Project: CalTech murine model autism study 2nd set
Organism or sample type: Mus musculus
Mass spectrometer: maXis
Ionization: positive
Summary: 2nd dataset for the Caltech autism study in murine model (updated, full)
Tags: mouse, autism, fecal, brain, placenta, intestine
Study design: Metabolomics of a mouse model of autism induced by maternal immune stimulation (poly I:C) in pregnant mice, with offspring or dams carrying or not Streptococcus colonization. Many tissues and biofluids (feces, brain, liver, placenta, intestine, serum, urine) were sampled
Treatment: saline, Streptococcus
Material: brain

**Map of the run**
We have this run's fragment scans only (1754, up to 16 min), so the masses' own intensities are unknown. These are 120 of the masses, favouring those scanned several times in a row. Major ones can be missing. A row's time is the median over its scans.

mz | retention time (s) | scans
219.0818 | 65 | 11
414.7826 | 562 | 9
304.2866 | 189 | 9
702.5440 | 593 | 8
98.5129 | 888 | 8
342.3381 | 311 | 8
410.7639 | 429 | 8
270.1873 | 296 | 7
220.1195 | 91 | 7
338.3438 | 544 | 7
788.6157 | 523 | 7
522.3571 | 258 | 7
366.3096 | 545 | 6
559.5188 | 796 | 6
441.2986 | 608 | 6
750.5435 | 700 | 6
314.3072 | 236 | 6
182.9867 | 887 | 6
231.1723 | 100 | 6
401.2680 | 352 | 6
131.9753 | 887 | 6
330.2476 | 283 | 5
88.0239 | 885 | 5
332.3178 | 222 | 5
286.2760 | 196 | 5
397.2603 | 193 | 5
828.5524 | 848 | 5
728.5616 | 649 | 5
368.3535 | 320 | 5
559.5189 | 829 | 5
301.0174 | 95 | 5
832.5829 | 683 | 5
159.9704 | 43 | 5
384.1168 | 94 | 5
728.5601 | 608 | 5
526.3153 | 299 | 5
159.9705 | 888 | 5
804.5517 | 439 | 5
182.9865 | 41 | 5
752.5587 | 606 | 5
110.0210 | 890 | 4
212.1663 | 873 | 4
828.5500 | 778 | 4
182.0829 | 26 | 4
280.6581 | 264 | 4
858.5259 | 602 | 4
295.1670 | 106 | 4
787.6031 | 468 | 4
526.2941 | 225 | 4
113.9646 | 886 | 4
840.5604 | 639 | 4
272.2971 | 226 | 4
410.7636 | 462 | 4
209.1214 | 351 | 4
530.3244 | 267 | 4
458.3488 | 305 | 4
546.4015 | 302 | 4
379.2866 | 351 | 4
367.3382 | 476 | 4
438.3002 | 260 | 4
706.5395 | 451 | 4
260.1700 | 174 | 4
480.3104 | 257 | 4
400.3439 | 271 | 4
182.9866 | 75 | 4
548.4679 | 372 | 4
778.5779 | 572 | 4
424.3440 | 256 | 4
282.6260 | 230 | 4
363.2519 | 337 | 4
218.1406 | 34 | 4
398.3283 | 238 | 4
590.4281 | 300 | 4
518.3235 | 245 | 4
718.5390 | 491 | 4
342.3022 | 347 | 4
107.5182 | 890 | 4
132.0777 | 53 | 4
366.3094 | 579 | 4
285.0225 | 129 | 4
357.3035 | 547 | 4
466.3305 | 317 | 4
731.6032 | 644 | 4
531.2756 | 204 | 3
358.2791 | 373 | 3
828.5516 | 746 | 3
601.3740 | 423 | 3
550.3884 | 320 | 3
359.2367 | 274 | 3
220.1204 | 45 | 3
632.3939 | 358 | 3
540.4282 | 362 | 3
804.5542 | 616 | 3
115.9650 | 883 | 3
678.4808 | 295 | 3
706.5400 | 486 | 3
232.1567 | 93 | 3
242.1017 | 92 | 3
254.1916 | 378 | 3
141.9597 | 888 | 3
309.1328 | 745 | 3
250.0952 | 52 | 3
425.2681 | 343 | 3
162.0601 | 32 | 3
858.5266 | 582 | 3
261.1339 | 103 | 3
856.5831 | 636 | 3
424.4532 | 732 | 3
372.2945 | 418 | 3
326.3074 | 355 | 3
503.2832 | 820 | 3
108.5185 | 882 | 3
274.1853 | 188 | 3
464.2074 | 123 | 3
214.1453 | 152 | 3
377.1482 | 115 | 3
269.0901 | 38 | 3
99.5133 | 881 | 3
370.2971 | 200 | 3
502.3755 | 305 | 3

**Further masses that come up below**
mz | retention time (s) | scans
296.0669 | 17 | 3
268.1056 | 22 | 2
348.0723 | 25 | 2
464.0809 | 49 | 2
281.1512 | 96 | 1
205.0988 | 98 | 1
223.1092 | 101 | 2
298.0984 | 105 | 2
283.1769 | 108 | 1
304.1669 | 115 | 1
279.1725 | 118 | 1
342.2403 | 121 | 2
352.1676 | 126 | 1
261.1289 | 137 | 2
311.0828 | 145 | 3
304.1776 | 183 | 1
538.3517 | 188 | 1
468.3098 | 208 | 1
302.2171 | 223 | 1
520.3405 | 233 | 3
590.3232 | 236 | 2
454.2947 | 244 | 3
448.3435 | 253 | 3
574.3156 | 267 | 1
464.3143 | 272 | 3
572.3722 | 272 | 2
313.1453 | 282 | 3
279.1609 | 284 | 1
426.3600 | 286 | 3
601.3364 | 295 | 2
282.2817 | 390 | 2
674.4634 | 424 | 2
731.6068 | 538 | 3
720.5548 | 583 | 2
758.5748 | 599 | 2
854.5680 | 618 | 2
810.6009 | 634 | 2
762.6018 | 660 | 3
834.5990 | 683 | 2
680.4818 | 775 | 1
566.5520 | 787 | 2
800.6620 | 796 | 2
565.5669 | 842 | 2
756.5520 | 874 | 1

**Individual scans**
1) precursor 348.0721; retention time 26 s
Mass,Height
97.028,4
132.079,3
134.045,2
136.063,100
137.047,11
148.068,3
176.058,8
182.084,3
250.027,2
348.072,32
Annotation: [M+H]+ of C10H14N5O7P: adenosine 5'-monophosphate, Nc1ncnc2c1ncn2C1OC(COP(=O)(O)O)C(O)C1O, or an isomer much like it. Confidence 0.93.
Peak assignments:
- 348.072 precursor
- 97.028 C5H5O2+
Chance of each structure for C10H14N5O7P [M+H]+:
- adenosine 5'-monophosphate, Nc1ncnc2c1ncn2C1OC(COP(=O)(O)O)C(O)C1O, p=0.48
- 2'-Adenylic acid, Nc1ncnc2c1ncn2C1OC(CO)C(O)C1OP(=O)(O)O, p=0.13
- 3'-AMP, Nc1ncnc2c1ncn2C1OC(CO)C(OP(=O)(O)O)C1O, p=0.13
- 7-(5-O-phosphono-ribofuranosyl)-7H-purin-2-amine, N=c1nc2ncn(C3OC(COP(=O)(O)O)C(O)C3O)c2c[nH]1, p=0.06
- Nc1ncnc2c1ncn2C1(O)OCC(OCP(=O)(O)O)C1O, p=0.05
- other, p=0.15

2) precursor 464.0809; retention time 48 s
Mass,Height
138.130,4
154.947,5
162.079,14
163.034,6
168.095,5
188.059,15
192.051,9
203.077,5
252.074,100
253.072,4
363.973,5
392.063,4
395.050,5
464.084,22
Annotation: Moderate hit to 2-[[9-[(2S,3S,4R,5R)-3,4-dihydroxy-5-(phosphonooxymethyl)oxolan-2-yl]purin-6-yl]amino]butanedioic acid, O=C(O)CC(Nc1ncnc2c1ncn2C1OC(COP(=O)(O)O)C(O)C1O)C(=O)O; C14H18N5O11P as [M+H]+. The formula is firmer than the structure.

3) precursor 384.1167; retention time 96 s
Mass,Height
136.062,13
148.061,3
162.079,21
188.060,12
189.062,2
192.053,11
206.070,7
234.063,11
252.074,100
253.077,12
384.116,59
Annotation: S-N6-succinyladenosine, C14H17N5O8, [M+H]+, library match (level 2). SMILES O=C(O)CC(Nc1ncnc2c1ncn2C1OC(CO)C(O)C1O)C(=O)O.
Peak assignments:
- 384.116 precursor
- 252.074 C9H10N5O4+ (C5H8O4 lost)
- 148.061 C5H10NO4+

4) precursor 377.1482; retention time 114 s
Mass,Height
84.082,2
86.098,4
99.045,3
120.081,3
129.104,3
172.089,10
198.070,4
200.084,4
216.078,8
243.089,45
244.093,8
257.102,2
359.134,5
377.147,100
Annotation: Formula C17H20N4O6, ion [M+H]+. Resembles Riboflavin (Cc1cc2nc3c(O)nc(=O)nc-3n(CC(O)C(O)C(O)CO)c2cc1C) but not peak for peak; possibly an isomer. Class: Pteridines and derivatives.
Peak assignments:
- 377.147 precursor
- 359.134 C17H19N4O5+ (H2O lost)
- 200.084 C11H10N3O+ (C6H11NO5 lost)
- 172.089 C10H10N3+
- 99.045 C5H7O2+

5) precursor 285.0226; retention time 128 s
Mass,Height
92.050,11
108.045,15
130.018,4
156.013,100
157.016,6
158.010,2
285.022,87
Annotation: Sulfachloropyridazine, C10H9ClN4O2S, [M+H]+, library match (level 2). SMILES Nc1ccc(S(=O)(=O)Nc2ccc(Cl)nn2)cc1 The spectrum does not separate it from Sulfaclozine (Nc1ccc(S(=O)(=O)Nc2cncc(Cl)n2)cc1). (Benzenoids / Benzene and substituted derivatives).
Peak assignments:
- 285.022 precursor
- 156.013 C6H6NO2S+ (C4H4ClN3 lost)
- 130.018 C4H5ClN3+ (C6H5NO2S lost)
- 108.045 C6H6NO+ (C4H4ClN3OS lost)
- 92.050 C6H6N+ (C4H4ClN3O2S lost)

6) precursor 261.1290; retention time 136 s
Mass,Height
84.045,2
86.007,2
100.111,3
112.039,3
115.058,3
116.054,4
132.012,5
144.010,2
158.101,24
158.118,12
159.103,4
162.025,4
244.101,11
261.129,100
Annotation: Tentatively 2-[(2-pentyl-1,3-thiazolidine-4-carbonyl)amino]acetic acid, CCCCCC1NC(C(=O)NCC(=O)O)CS1 or a related isomer (C11H20N2O3S, [M+H]+). Confidence 0.62.
Peak assignments:
- 261.129 precursor
- 244.101 C11H18NO3S+ (NH3 lost)
- 162.025 C5H8NO3S+ (C6H13N lost)
- 158.118 C8H16NO2+ (C3H5NOS lost)
- 158.101 C8H16NS+ (C3H5NO3 lost)
- 132.012 C4H6NO2S+ (C7H15NO lost)
- 116.054 C5H10NS+ (C6H11NO3 lost)
- 115.058 C6H11S+ (C5H10N2O3 lost)
- 112.039 C5H6NO2+ (C6H15NOS lost)
- 86.007 C3H4NS+ (C8H17NO3 lost)
- 84.045 C4H6NO+ (C7H15NO2S lost)

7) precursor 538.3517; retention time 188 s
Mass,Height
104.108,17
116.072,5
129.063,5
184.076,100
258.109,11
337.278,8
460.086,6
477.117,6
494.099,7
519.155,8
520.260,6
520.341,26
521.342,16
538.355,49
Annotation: A weak lead: LPC 18:1;O, C26H52NO8P, [M+H]+. Confidence 0.58.
Peak assignments:
- 538.355 precursor
- 520.341 C26H51NO7P+ (H2O lost)
- 337.278 C21H37O3+
- 116.072 C5H10NO2+
- 104.108 C5H14NO+

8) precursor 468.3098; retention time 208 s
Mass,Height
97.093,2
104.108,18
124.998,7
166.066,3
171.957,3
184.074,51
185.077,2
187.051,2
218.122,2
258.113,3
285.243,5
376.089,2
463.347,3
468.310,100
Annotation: lysophosphatidylcholine; LPC 14:0; C22H46NO7P; [M+H]+. Branching and the place of the chain on the backbone are not determined.
Peak assignments:
- 468.310 precursor
- 285.243 C17H33O3+ (C5H14NO4P lost)
- 258.113 C8H21NO6P+
- 184.074 C5H15NO4P+
- 104.108 C5H14NO+

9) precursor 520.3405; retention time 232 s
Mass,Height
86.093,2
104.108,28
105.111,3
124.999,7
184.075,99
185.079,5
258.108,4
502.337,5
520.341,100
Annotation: [M+H]+ of LPC 18:2, C26H50NO7P (rule-based lipid annotation).
Peak assignments:
- 520.341 precursor
- 502.337 C26H49NO6P+ (H2O lost)
- 124.999 C2H6O4P+
- 104.108 C5H14NO+

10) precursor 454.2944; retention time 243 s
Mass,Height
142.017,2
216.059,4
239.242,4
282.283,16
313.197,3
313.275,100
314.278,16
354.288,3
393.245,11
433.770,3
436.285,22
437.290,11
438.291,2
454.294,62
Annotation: LPE 16:0, C21H44NO7P, [M+H]+; lysophosphatidylethanolamine by its class-specific fragments. Branching and the place of the chain on the backbone are not determined.
Peak assignments:
- 454.294 precursor
- 436.285 C21H43NO6P+ (H2O lost)
- 393.245 C19H38O6P+ (C2H7NO lost)
- 313.275 C19H37O3+ (C2H8NO4P lost)
- 282.283 C18H36NO+ (C3H9O6P lost)

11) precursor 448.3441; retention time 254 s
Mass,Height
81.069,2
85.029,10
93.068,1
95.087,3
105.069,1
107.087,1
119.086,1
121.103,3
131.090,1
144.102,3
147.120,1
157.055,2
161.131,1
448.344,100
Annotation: Level 3: C27H45NO4 | [M+H]+ | CAR 20:4 or isomer. Double-bond position and branching are not determined.
Peak assignments:
- 448.344 precursor
- 144.102 C7H14NO2+
- 121.103 C9H13+
- 119.086 C9H11+
- 107.087 C8H11+
- 95.087 C7H11+
- 85.029 C4H5O2+
- 81.069 C6H9+

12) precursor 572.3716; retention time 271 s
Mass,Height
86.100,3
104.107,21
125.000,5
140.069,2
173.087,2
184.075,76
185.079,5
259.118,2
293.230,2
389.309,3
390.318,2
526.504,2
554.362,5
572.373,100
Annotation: LPC 22:4, C30H54NO7P, [M+H]+; lysophosphatidylcholine by its class-specific fragments. The chain is known only by its carbons and double bonds.
Peak assignments:
- 572.373 precursor
- 554.362 C30H53NO6P+ (H2O lost)
- 389.309 C25H41O3+ (C5H14NO4P lost)
- 125.000 C2H6O4P+
- 104.107 C5H14NO+

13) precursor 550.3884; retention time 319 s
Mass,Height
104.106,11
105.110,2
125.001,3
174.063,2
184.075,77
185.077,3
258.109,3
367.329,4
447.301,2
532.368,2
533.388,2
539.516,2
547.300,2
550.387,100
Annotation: [M+H]+ of LPC 20:1, C28H56NO7P. Confidence 0.96.
Peak assignments:
- 550.387 precursor
- 184.075 C5H15NO4P+
- 125.001 C2H6O4P+
- 104.106 C5H14NO+

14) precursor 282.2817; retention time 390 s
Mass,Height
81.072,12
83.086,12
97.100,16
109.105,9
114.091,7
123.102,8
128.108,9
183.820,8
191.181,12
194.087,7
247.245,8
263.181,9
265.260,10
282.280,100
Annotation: Likely the lipid FA 18:1 amide (C18H35NO, [M+H]+).

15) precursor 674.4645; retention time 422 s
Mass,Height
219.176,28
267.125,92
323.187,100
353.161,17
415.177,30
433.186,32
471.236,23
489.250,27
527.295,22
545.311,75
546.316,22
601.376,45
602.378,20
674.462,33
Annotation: [M+NH4]+ of C39H60O8, probably CC(C)(C)c1cc(CCC(=O)OCC(CO)(CO)COC(=O)CCc2cc(C(C)(C)C)c(O)c(C(C)(C)C)c2)cc(C(C)(C)C)c1O. Confidence 0.70. Likely class: Benzene and substituted derivatives.
Peak assignments:
- 674.462 precursor
- 601.376 C35H53O8+ (C4H11N lost)
- 545.311 C31H45O8+ (C8H19N lost)
- 489.250 C27H37O8+ (C12H27N lost)
- 433.186 C23H29O8+
- 353.161 C18H25O7+
- 323.187 C18H27O5+
- 267.125 C14H19O5+
- 219.176 C15H23O+
Chance of each structure for C39H60O8 [M+NH4]+:
- CC(C)(C)c1cc(CCC(=O)OCC(CO)(CO)COC(=O)CCc2cc(C(C)(C)C)c(O)c(C(C)(C)C)c2)cc(C(C)(C)C)c1O, p=0.70
- other, p=0.30

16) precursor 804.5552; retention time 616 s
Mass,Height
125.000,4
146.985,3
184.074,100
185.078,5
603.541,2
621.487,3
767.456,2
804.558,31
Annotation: [M+H]+ of PC 38:7, C46H78NO8P. Confidence 0.95.
Peak assignments:
- 804.558 precursor
- 184.074 C5H15NO4P+
- 125.000 C2H6O4P+

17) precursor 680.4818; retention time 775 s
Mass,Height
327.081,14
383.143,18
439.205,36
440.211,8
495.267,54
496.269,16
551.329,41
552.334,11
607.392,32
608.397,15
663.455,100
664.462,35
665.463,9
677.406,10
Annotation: [M+NH4]+ of C42H63O4P; probably Tris(2,4-di-tert-butylphenyl)phosphate, CC(C)(C)c1ccc(OP(=O)(Oc2ccc(C(C)(C)C)cc2C(C)(C)C)Oc2ccc(C(C)(C)C)cc2C(C)(C)C)c(C(C)(C)C)c1 or a near isomer. Confidence 0.84. Likely class: Organic phosphoric acids and derivatives.
Peak assignments:
- 663.455 C42H64O4P+ (NH3 lost)
- 607.392 C38H56O4P+ (C4H11N lost)
- 551.329 C34H48O4P+ (C8H19N lost)
- 495.267 C30H40O4P+ (C12H27N lost)
- 439.205 C26H32O4P+
- 383.143 C22H24O4P+
Chance of each structure for C42H63O4P [M+NH4]+:
- Tris(2,4-di-tert-butylphenyl)phosphate, CC(C)(C)c1ccc(OP(=O)(Oc2ccc(C(C)(C)C)cc2C(C)(C)C)Oc2ccc(C(C)(C)C)cc2C(C)(C)C)c(C(C)(C)C)c1, p=0.39
- other, p=0.61

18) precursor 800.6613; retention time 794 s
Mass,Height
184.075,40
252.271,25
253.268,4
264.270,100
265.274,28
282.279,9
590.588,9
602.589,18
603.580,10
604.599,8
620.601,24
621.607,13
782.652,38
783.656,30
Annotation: C46H89NO9, [M+H]+: HexCer 40:1;O3 or an isomer (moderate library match). Compound class: hexosylceramide.
Peak assignments:
- 782.652 C46H88NO8+ (H2O lost)
- 620.601 C40H78NO3+ (C6H12O6 lost)
- 602.589 C40H76NO2+ (C6H14O7 lost)
- 590.588 C39H76NO2+
- 282.279 C18H36NO+
- 264.270 C18H34N+
- 252.271 C17H34N+
- 184.075 C12H10NO+

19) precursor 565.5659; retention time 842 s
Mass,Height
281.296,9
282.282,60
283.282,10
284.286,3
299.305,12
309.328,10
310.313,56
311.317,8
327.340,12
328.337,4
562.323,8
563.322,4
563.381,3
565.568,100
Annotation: Tentatively N-[2-(hexadecanoylamino)ethyl]octadecanamide, CCCCCCCCCCCCCCCCCC(=O)NCCNC(=O)CCCCCCCCCCCCCCC or a related isomer (C36H72N2O2, [M+H]+). Confidence 0.52.
Peak assignments:
- 565.568 precursor
- 327.340 C20H43N2O+
- 310.313 C20H40NO+
- 309.328 C20H41N2+
- 299.305 C18H39N2O+
- 282.282 C18H36NO+
- 281.296 C18H37N2+
Chance of each structure for C36H72N2O2 [M+H]+:
- N-[2-(hexadecanoylamino)ethyl]octadecanamide, CCCCCCCCCCCCCCCCCC(=O)NCCNC(=O)CCCCCCCCCCCCCCC, p=0.42
- other, p=0.58

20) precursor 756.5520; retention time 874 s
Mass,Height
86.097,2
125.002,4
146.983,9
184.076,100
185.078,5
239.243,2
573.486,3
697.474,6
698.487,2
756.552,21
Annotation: A weak lead: PC 34:3, C42H78NO8P, [M+H]+. This scan alone may not settle the call. Confidence 0.65.
Peak assignments:
- 756.552 precursor
- 146.983 C4H4O4P+

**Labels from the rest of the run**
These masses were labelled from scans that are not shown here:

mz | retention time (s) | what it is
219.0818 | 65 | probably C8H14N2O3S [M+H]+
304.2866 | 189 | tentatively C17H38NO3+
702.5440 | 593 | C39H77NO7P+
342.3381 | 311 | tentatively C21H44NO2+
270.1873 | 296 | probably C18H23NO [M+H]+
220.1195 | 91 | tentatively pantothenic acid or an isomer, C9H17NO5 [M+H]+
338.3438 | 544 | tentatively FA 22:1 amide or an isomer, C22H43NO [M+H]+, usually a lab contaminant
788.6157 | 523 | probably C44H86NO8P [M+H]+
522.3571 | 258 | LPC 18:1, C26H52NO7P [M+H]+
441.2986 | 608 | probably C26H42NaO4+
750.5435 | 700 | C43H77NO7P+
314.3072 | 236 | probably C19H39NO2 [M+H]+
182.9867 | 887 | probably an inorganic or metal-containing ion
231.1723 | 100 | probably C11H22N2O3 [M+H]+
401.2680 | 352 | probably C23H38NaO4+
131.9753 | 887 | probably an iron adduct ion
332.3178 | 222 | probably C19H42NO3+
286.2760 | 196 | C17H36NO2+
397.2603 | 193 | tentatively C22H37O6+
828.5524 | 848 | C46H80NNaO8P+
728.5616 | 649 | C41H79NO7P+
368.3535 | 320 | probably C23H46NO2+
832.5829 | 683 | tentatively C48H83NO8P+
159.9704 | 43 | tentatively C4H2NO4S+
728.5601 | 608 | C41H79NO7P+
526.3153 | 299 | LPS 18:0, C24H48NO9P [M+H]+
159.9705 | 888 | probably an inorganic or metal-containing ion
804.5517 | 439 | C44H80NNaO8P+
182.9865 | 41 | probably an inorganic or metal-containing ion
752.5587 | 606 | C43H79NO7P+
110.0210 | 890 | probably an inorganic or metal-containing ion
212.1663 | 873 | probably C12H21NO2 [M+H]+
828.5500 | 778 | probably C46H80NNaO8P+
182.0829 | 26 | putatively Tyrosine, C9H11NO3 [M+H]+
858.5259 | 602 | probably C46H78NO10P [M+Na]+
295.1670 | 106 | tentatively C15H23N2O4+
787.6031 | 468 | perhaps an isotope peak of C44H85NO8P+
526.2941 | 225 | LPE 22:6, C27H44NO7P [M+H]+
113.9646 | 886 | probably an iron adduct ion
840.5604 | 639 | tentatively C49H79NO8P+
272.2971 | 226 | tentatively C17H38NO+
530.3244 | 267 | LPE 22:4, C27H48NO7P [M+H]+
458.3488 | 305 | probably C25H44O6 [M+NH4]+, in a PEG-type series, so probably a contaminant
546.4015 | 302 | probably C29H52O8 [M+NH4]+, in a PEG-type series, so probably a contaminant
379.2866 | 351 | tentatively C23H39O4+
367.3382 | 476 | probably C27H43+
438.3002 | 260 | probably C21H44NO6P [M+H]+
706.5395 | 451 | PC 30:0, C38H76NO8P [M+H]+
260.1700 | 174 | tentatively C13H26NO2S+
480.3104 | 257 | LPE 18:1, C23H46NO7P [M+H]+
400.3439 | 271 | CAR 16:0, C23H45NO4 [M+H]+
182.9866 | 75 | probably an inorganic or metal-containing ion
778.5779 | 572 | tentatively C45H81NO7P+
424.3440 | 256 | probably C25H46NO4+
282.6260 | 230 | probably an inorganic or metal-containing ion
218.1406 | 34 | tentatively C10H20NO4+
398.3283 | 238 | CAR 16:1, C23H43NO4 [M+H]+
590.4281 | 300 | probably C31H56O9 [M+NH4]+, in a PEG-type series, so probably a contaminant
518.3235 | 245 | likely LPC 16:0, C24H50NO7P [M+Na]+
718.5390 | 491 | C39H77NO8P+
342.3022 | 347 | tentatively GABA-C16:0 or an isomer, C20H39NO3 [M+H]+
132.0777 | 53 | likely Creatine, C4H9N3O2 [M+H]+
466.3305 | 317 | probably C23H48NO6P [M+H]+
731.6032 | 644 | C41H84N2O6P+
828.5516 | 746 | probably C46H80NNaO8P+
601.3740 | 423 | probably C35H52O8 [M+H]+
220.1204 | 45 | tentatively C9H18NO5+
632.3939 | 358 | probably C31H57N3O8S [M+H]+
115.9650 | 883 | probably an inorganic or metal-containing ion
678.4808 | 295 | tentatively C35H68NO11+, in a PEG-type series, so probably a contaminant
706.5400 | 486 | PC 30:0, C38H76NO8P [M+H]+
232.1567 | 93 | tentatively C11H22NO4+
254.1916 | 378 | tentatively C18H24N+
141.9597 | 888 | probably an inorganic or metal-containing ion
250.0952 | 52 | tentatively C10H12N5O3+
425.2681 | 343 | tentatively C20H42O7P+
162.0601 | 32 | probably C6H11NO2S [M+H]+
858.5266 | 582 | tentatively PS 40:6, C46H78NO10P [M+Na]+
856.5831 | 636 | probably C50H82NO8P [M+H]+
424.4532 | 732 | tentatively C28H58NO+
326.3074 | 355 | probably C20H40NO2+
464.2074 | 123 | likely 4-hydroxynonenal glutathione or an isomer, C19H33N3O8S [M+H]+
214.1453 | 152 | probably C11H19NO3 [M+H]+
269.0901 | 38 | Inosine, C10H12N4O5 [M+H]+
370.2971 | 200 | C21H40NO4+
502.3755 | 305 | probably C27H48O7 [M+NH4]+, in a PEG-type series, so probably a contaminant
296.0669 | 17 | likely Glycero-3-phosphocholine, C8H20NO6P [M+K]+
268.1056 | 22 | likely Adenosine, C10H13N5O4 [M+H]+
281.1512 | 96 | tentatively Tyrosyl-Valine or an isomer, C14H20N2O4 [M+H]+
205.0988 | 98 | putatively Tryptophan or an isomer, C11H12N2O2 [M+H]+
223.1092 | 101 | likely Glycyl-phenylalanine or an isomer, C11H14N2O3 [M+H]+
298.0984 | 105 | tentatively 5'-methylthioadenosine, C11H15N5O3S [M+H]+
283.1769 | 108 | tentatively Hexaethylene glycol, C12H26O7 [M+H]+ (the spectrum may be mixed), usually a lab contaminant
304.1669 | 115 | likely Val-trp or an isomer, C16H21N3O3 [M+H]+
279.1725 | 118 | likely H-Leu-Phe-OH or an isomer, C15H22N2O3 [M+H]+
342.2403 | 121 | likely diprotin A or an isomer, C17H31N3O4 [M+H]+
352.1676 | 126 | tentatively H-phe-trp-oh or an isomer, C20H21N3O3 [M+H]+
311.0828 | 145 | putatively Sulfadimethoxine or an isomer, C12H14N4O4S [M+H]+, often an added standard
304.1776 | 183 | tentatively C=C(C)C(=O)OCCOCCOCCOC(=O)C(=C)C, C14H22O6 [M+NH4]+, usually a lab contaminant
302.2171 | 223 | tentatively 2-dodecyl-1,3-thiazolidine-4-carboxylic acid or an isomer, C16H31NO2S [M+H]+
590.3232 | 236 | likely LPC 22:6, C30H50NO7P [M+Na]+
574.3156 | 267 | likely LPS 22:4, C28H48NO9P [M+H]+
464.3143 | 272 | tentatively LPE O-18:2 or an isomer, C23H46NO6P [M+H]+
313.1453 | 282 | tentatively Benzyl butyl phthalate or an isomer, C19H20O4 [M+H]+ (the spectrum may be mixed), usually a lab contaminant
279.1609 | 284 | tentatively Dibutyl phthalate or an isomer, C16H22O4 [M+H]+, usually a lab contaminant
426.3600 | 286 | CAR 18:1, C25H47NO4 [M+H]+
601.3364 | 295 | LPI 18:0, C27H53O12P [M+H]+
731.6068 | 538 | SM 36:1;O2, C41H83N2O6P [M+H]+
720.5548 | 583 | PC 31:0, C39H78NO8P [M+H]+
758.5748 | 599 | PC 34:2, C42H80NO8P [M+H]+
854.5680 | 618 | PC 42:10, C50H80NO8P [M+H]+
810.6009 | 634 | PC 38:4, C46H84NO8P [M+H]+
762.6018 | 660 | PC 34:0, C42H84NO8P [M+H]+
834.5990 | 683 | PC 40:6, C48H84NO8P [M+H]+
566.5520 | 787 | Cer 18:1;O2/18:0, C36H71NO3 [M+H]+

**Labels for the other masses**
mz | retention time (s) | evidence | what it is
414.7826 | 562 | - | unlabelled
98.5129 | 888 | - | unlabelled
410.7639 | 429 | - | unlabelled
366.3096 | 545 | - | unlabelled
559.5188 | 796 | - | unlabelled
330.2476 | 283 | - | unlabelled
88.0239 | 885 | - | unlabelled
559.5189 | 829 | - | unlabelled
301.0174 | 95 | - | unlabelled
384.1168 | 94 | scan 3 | putatively S-N6-succinyladenosine, C14H17N5O8 [M+H]+
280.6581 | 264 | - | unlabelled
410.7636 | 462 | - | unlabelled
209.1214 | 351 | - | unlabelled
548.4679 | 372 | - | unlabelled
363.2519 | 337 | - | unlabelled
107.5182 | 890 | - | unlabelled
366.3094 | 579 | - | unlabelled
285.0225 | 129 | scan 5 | putatively Sulfachloropyridazine or an isomer, C10H9ClN4O2S [M+H]+, often an added standard
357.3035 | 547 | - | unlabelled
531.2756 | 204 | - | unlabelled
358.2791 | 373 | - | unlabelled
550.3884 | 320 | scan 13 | LPC 20:1, C28H56NO7P [M+H]+
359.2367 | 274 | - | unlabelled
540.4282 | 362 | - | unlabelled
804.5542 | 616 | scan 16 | PC 38:7, C46H78NO8P [M+H]+
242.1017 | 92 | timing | probably [M+Na]+ of the molecule that gives 220.1195 (tentatively pantothenic acid or an isomer)
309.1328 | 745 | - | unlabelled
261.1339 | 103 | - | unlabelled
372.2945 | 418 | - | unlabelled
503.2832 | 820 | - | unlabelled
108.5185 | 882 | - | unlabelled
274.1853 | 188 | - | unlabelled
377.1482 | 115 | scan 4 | tentatively Riboflavin or an isomer, C17H20N4O6 [M+H]+
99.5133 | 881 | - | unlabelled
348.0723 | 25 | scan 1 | adenosine 5'-monophosphate or an isomer, C10H14N5O7P [M+H]+
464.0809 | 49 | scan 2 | tentatively 2-[[9-[(2S,3S,4R,5R)-3,4-dihydroxy-5-(phosphonooxymethyl)oxolan-2-yl]purin-6-yl]amino]butanedioic acid or an isomer, C14H18N5O11P [M+H]+
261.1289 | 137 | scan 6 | tentatively 2-[(2-pentyl-1,3-thiazolidine-4-carbonyl)amino]acetic acid or an isomer, C11H20N2O3S [M+H]+
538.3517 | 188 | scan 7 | tentatively LPC 18:1;O, C26H52NO8P [M+H]+
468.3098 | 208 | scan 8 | LPC 14:0, C22H46NO7P [M+H]+
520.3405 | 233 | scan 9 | LPC 18:2, C26H50NO7P [M+H]+
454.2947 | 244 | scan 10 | LPE 16:0, C21H44NO7P [M+H]+
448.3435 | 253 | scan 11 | tentatively CAR 20:4 or an isomer, C27H45NO4 [M+H]+
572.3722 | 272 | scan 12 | LPC 22:4, C30H54NO7P [M+H]+
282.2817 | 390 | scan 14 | likely FA 18:1 amide, C18H35NO [M+H]+, usually a lab contaminant
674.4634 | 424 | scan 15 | likely CC(C)(C)c1cc(CCC(=O)OCC(CO)(CO)COC(=O)CCc2cc(C(C)(C)C)c(O)c(C(C)(C)C)c2)cc(C(C)(C)C)c1O, C39H60O8 [M+NH4]+, usually a lab contaminant
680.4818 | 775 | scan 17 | likely Tris(2,4-di-tert-butylphenyl)phosphate or an isomer, C42H63O4P [M+NH4]+, usually a lab contaminant
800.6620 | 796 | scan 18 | tentatively HexCer 40:1;O3 or an isomer, C46H89NO9 [M+H]+
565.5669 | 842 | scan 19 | tentatively N-[2-(hexadecanoylamino)ethyl]octadecanamide or an isomer, C36H72N2O2 [M+H]+, usually a lab contaminant
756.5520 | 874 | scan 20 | tentatively PC 34:3, C42H78NO8P [M+H]+

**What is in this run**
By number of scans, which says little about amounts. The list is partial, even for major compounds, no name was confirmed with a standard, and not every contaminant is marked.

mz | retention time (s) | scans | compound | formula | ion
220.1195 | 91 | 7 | tentatively pantothenic acid or an isomer | C9H17NO5 | [M+H]+
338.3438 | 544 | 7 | tentatively FA 22:1 amide or an isomer, usually a lab contaminant | C22H43NO | [M+H]+
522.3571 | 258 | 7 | LPC 18:1 | C26H52NO7P | [M+H]+
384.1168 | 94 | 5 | putatively S-N6-succinyladenosine | C14H17N5O8 | [M+H]+
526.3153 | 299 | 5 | LPS 18:0 | C24H48NO9P | [M+H]+
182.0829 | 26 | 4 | putatively Tyrosine | C9H11NO3 | [M+H]+
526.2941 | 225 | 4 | LPE 22:6 | C27H44NO7P | [M+H]+
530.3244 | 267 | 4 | LPE 22:4 | C27H48NO7P | [M+H]+
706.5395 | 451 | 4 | PC 30:0 | C38H76NO8P | [M+H]+
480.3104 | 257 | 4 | LPE 18:1 | C23H46NO7P | [M+H]+
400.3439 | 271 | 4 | CAR 16:0 | C23H45NO4 | [M+H]+
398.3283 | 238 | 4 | CAR 16:1 | C23H43NO4 | [M+H]+
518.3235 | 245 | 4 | likely LPC 16:0 | C24H50NO7P | [M+Na]+
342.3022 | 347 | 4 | tentatively GABA-C16:0 or an isomer | C20H39NO3 | [M+H]+
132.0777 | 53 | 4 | likely Creatine | C4H9N3O2 | [M+H]+
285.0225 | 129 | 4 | putatively Sulfachloropyridazine or an isomer, often an added standard | C10H9ClN4O2S | [M+H]+
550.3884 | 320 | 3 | LPC 20:1 | C28H56NO7P | [M+H]+
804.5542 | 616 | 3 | PC 38:7 | C46H78NO8P | [M+H]+
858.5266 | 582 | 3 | tentatively PS 40:6 | C46H78NO10P | [M+Na]+
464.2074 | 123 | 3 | likely 4-hydroxynonenal glutathione or an isomer | C19H33N3O8S | [M+H]+
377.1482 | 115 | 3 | tentatively Riboflavin or an isomer | C17H20N4O6 | [M+H]+
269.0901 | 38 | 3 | Inosine | C10H12N4O5 | [M+H]+
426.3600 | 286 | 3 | CAR 18:1 | C25H47NO4 | [M+H]+
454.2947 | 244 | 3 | LPE 16:0 | C21H44NO7P | [M+H]+
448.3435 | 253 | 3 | tentatively CAR 20:4 or an isomer | C27H45NO4 | [M+H]+
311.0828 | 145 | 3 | putatively Sulfadimethoxine or an isomer, often an added standard | C12H14N4O4S | [M+H]+
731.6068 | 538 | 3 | SM 36:1;O2 | C41H83N2O6P | [M+H]+
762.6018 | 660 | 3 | PC 34:0 | C42H84NO8P | [M+H]+
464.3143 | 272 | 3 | tentatively LPE O-18:2 or an isomer | C23H46NO6P | [M+H]+
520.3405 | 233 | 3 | LPC 18:2 | C26H50NO7P | [M+H]+
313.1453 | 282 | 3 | tentatively Benzyl butyl phthalate or an isomer (the spectrum may be mixed), usually a lab contaminant | C19H20O4 | [M+H]+
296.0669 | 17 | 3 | likely Glycero-3-phosphocholine | C8H20NO6P | [M+K]+
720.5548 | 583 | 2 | PC 31:0 | C39H78NO8P | [M+H]+
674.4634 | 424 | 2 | likely CC(C)(C)c1cc(CCC(=O)OCC(CO)(CO)COC(=O)CCc2cc(C(C)(C)C)c(O)c(C(C)(C)C)c2)cc(C(C)(C)C)c1O, usually a lab contaminant | C39H60O8 | [M+NH4]+
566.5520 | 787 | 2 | Cer 18:1;O2/18:0 | C36H71NO3 | [M+H]+
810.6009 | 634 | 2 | PC 38:4 | C46H84NO8P | [M+H]+
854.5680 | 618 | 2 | PC 42:10 | C50H80NO8P | [M+H]+
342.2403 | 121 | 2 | likely diprotin A or an isomer | C17H31N3O4 | [M+H]+
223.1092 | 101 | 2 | likely Glycyl-phenylalanine or an isomer | C11H14N2O3 | [M+H]+
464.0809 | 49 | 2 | tentatively 2-[[9-[(2S,3S,4R,5R)-3,4-dihydroxy-5-(phosphonooxymethyl)oxolan-2-yl]purin-6-yl]amino]butanedioic acid or an isomer | C14H18N5O11P | [M+H]+
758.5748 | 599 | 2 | PC 34:2 | C42H80NO8P | [M+H]+
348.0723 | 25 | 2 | adenosine 5'-monophosphate or an isomer | C10H14N5O7P | [M+H]+
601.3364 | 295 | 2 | LPI 18:0 | C27H53O12P | [M+H]+
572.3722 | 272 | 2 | LPC 22:4 | C30H54NO7P | [M+H]+
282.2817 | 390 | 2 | likely FA 18:1 amide, usually a lab contaminant | C18H35NO | [M+H]+
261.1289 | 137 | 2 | tentatively 2-[(2-pentyl-1,3-thiazolidine-4-carbonyl)amino]acetic acid or an isomer | C11H20N2O3S | [M+H]+
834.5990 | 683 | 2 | PC 40:6 | C48H84NO8P | [M+H]+
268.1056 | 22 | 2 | likely Adenosine | C10H13N5O4 | [M+H]+
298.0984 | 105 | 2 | tentatively 5'-methylthioadenosine | C11H15N5O3S | [M+H]+
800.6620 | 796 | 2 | tentatively HexCer 40:1;O3 or an isomer | C46H89NO9 | [M+H]+
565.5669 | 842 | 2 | tentatively N-[2-(hexadecanoylamino)ethyl]octadecanamide or an isomer, usually a lab contaminant | C36H72N2O2 | [M+H]+
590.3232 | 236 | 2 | likely LPC 22:6 | C30H50NO7P | [M+Na]+
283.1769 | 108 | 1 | tentatively Hexaethylene glycol (the spectrum may be mixed), usually a lab contaminant | C12H26O7 | [M+H]+
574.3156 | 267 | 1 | likely LPS 22:4 | C28H48NO9P | [M+H]+
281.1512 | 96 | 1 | tentatively Tyrosyl-Valine or an isomer | C14H20N2O4 | [M+H]+
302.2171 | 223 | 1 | tentatively 2-dodecyl-1,3-thiazolidine-4-carboxylic acid or an isomer | C16H31NO2S | [M+H]+
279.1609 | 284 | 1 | tentatively Dibutyl phthalate or an isomer, usually a lab contaminant | C16H22O4 | [M+H]+
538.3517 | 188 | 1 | tentatively LPC 18:1;O | C26H52NO8P | [M+H]+
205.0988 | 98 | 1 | putatively Tryptophan or an isomer | C11H12N2O2 | [M+H]+
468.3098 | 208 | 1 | LPC 14:0 | C22H46NO7P | [M+H]+
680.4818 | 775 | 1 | likely Tris(2,4-di-tert-butylphenyl)phosphate or an isomer, usually a lab contaminant | C42H63O4P | [M+NH4]+
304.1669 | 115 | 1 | likely Val-trp or an isomer | C16H21N3O3 | [M+H]+
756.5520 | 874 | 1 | tentatively PC 34:3 | C42H78NO8P | [M+H]+
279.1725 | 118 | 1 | likely H-Leu-Phe-OH or an isomer | C15H22N2O3 | [M+H]+
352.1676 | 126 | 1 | tentatively H-phe-trp-oh or an isomer | C20H21N3O3 | [M+H]+
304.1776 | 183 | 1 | tentatively C=C(C)C(=O)OCCOCCOCCOC(=O)C(=C)C, usually a lab contaminant | C14H22O6 | [M+NH4]+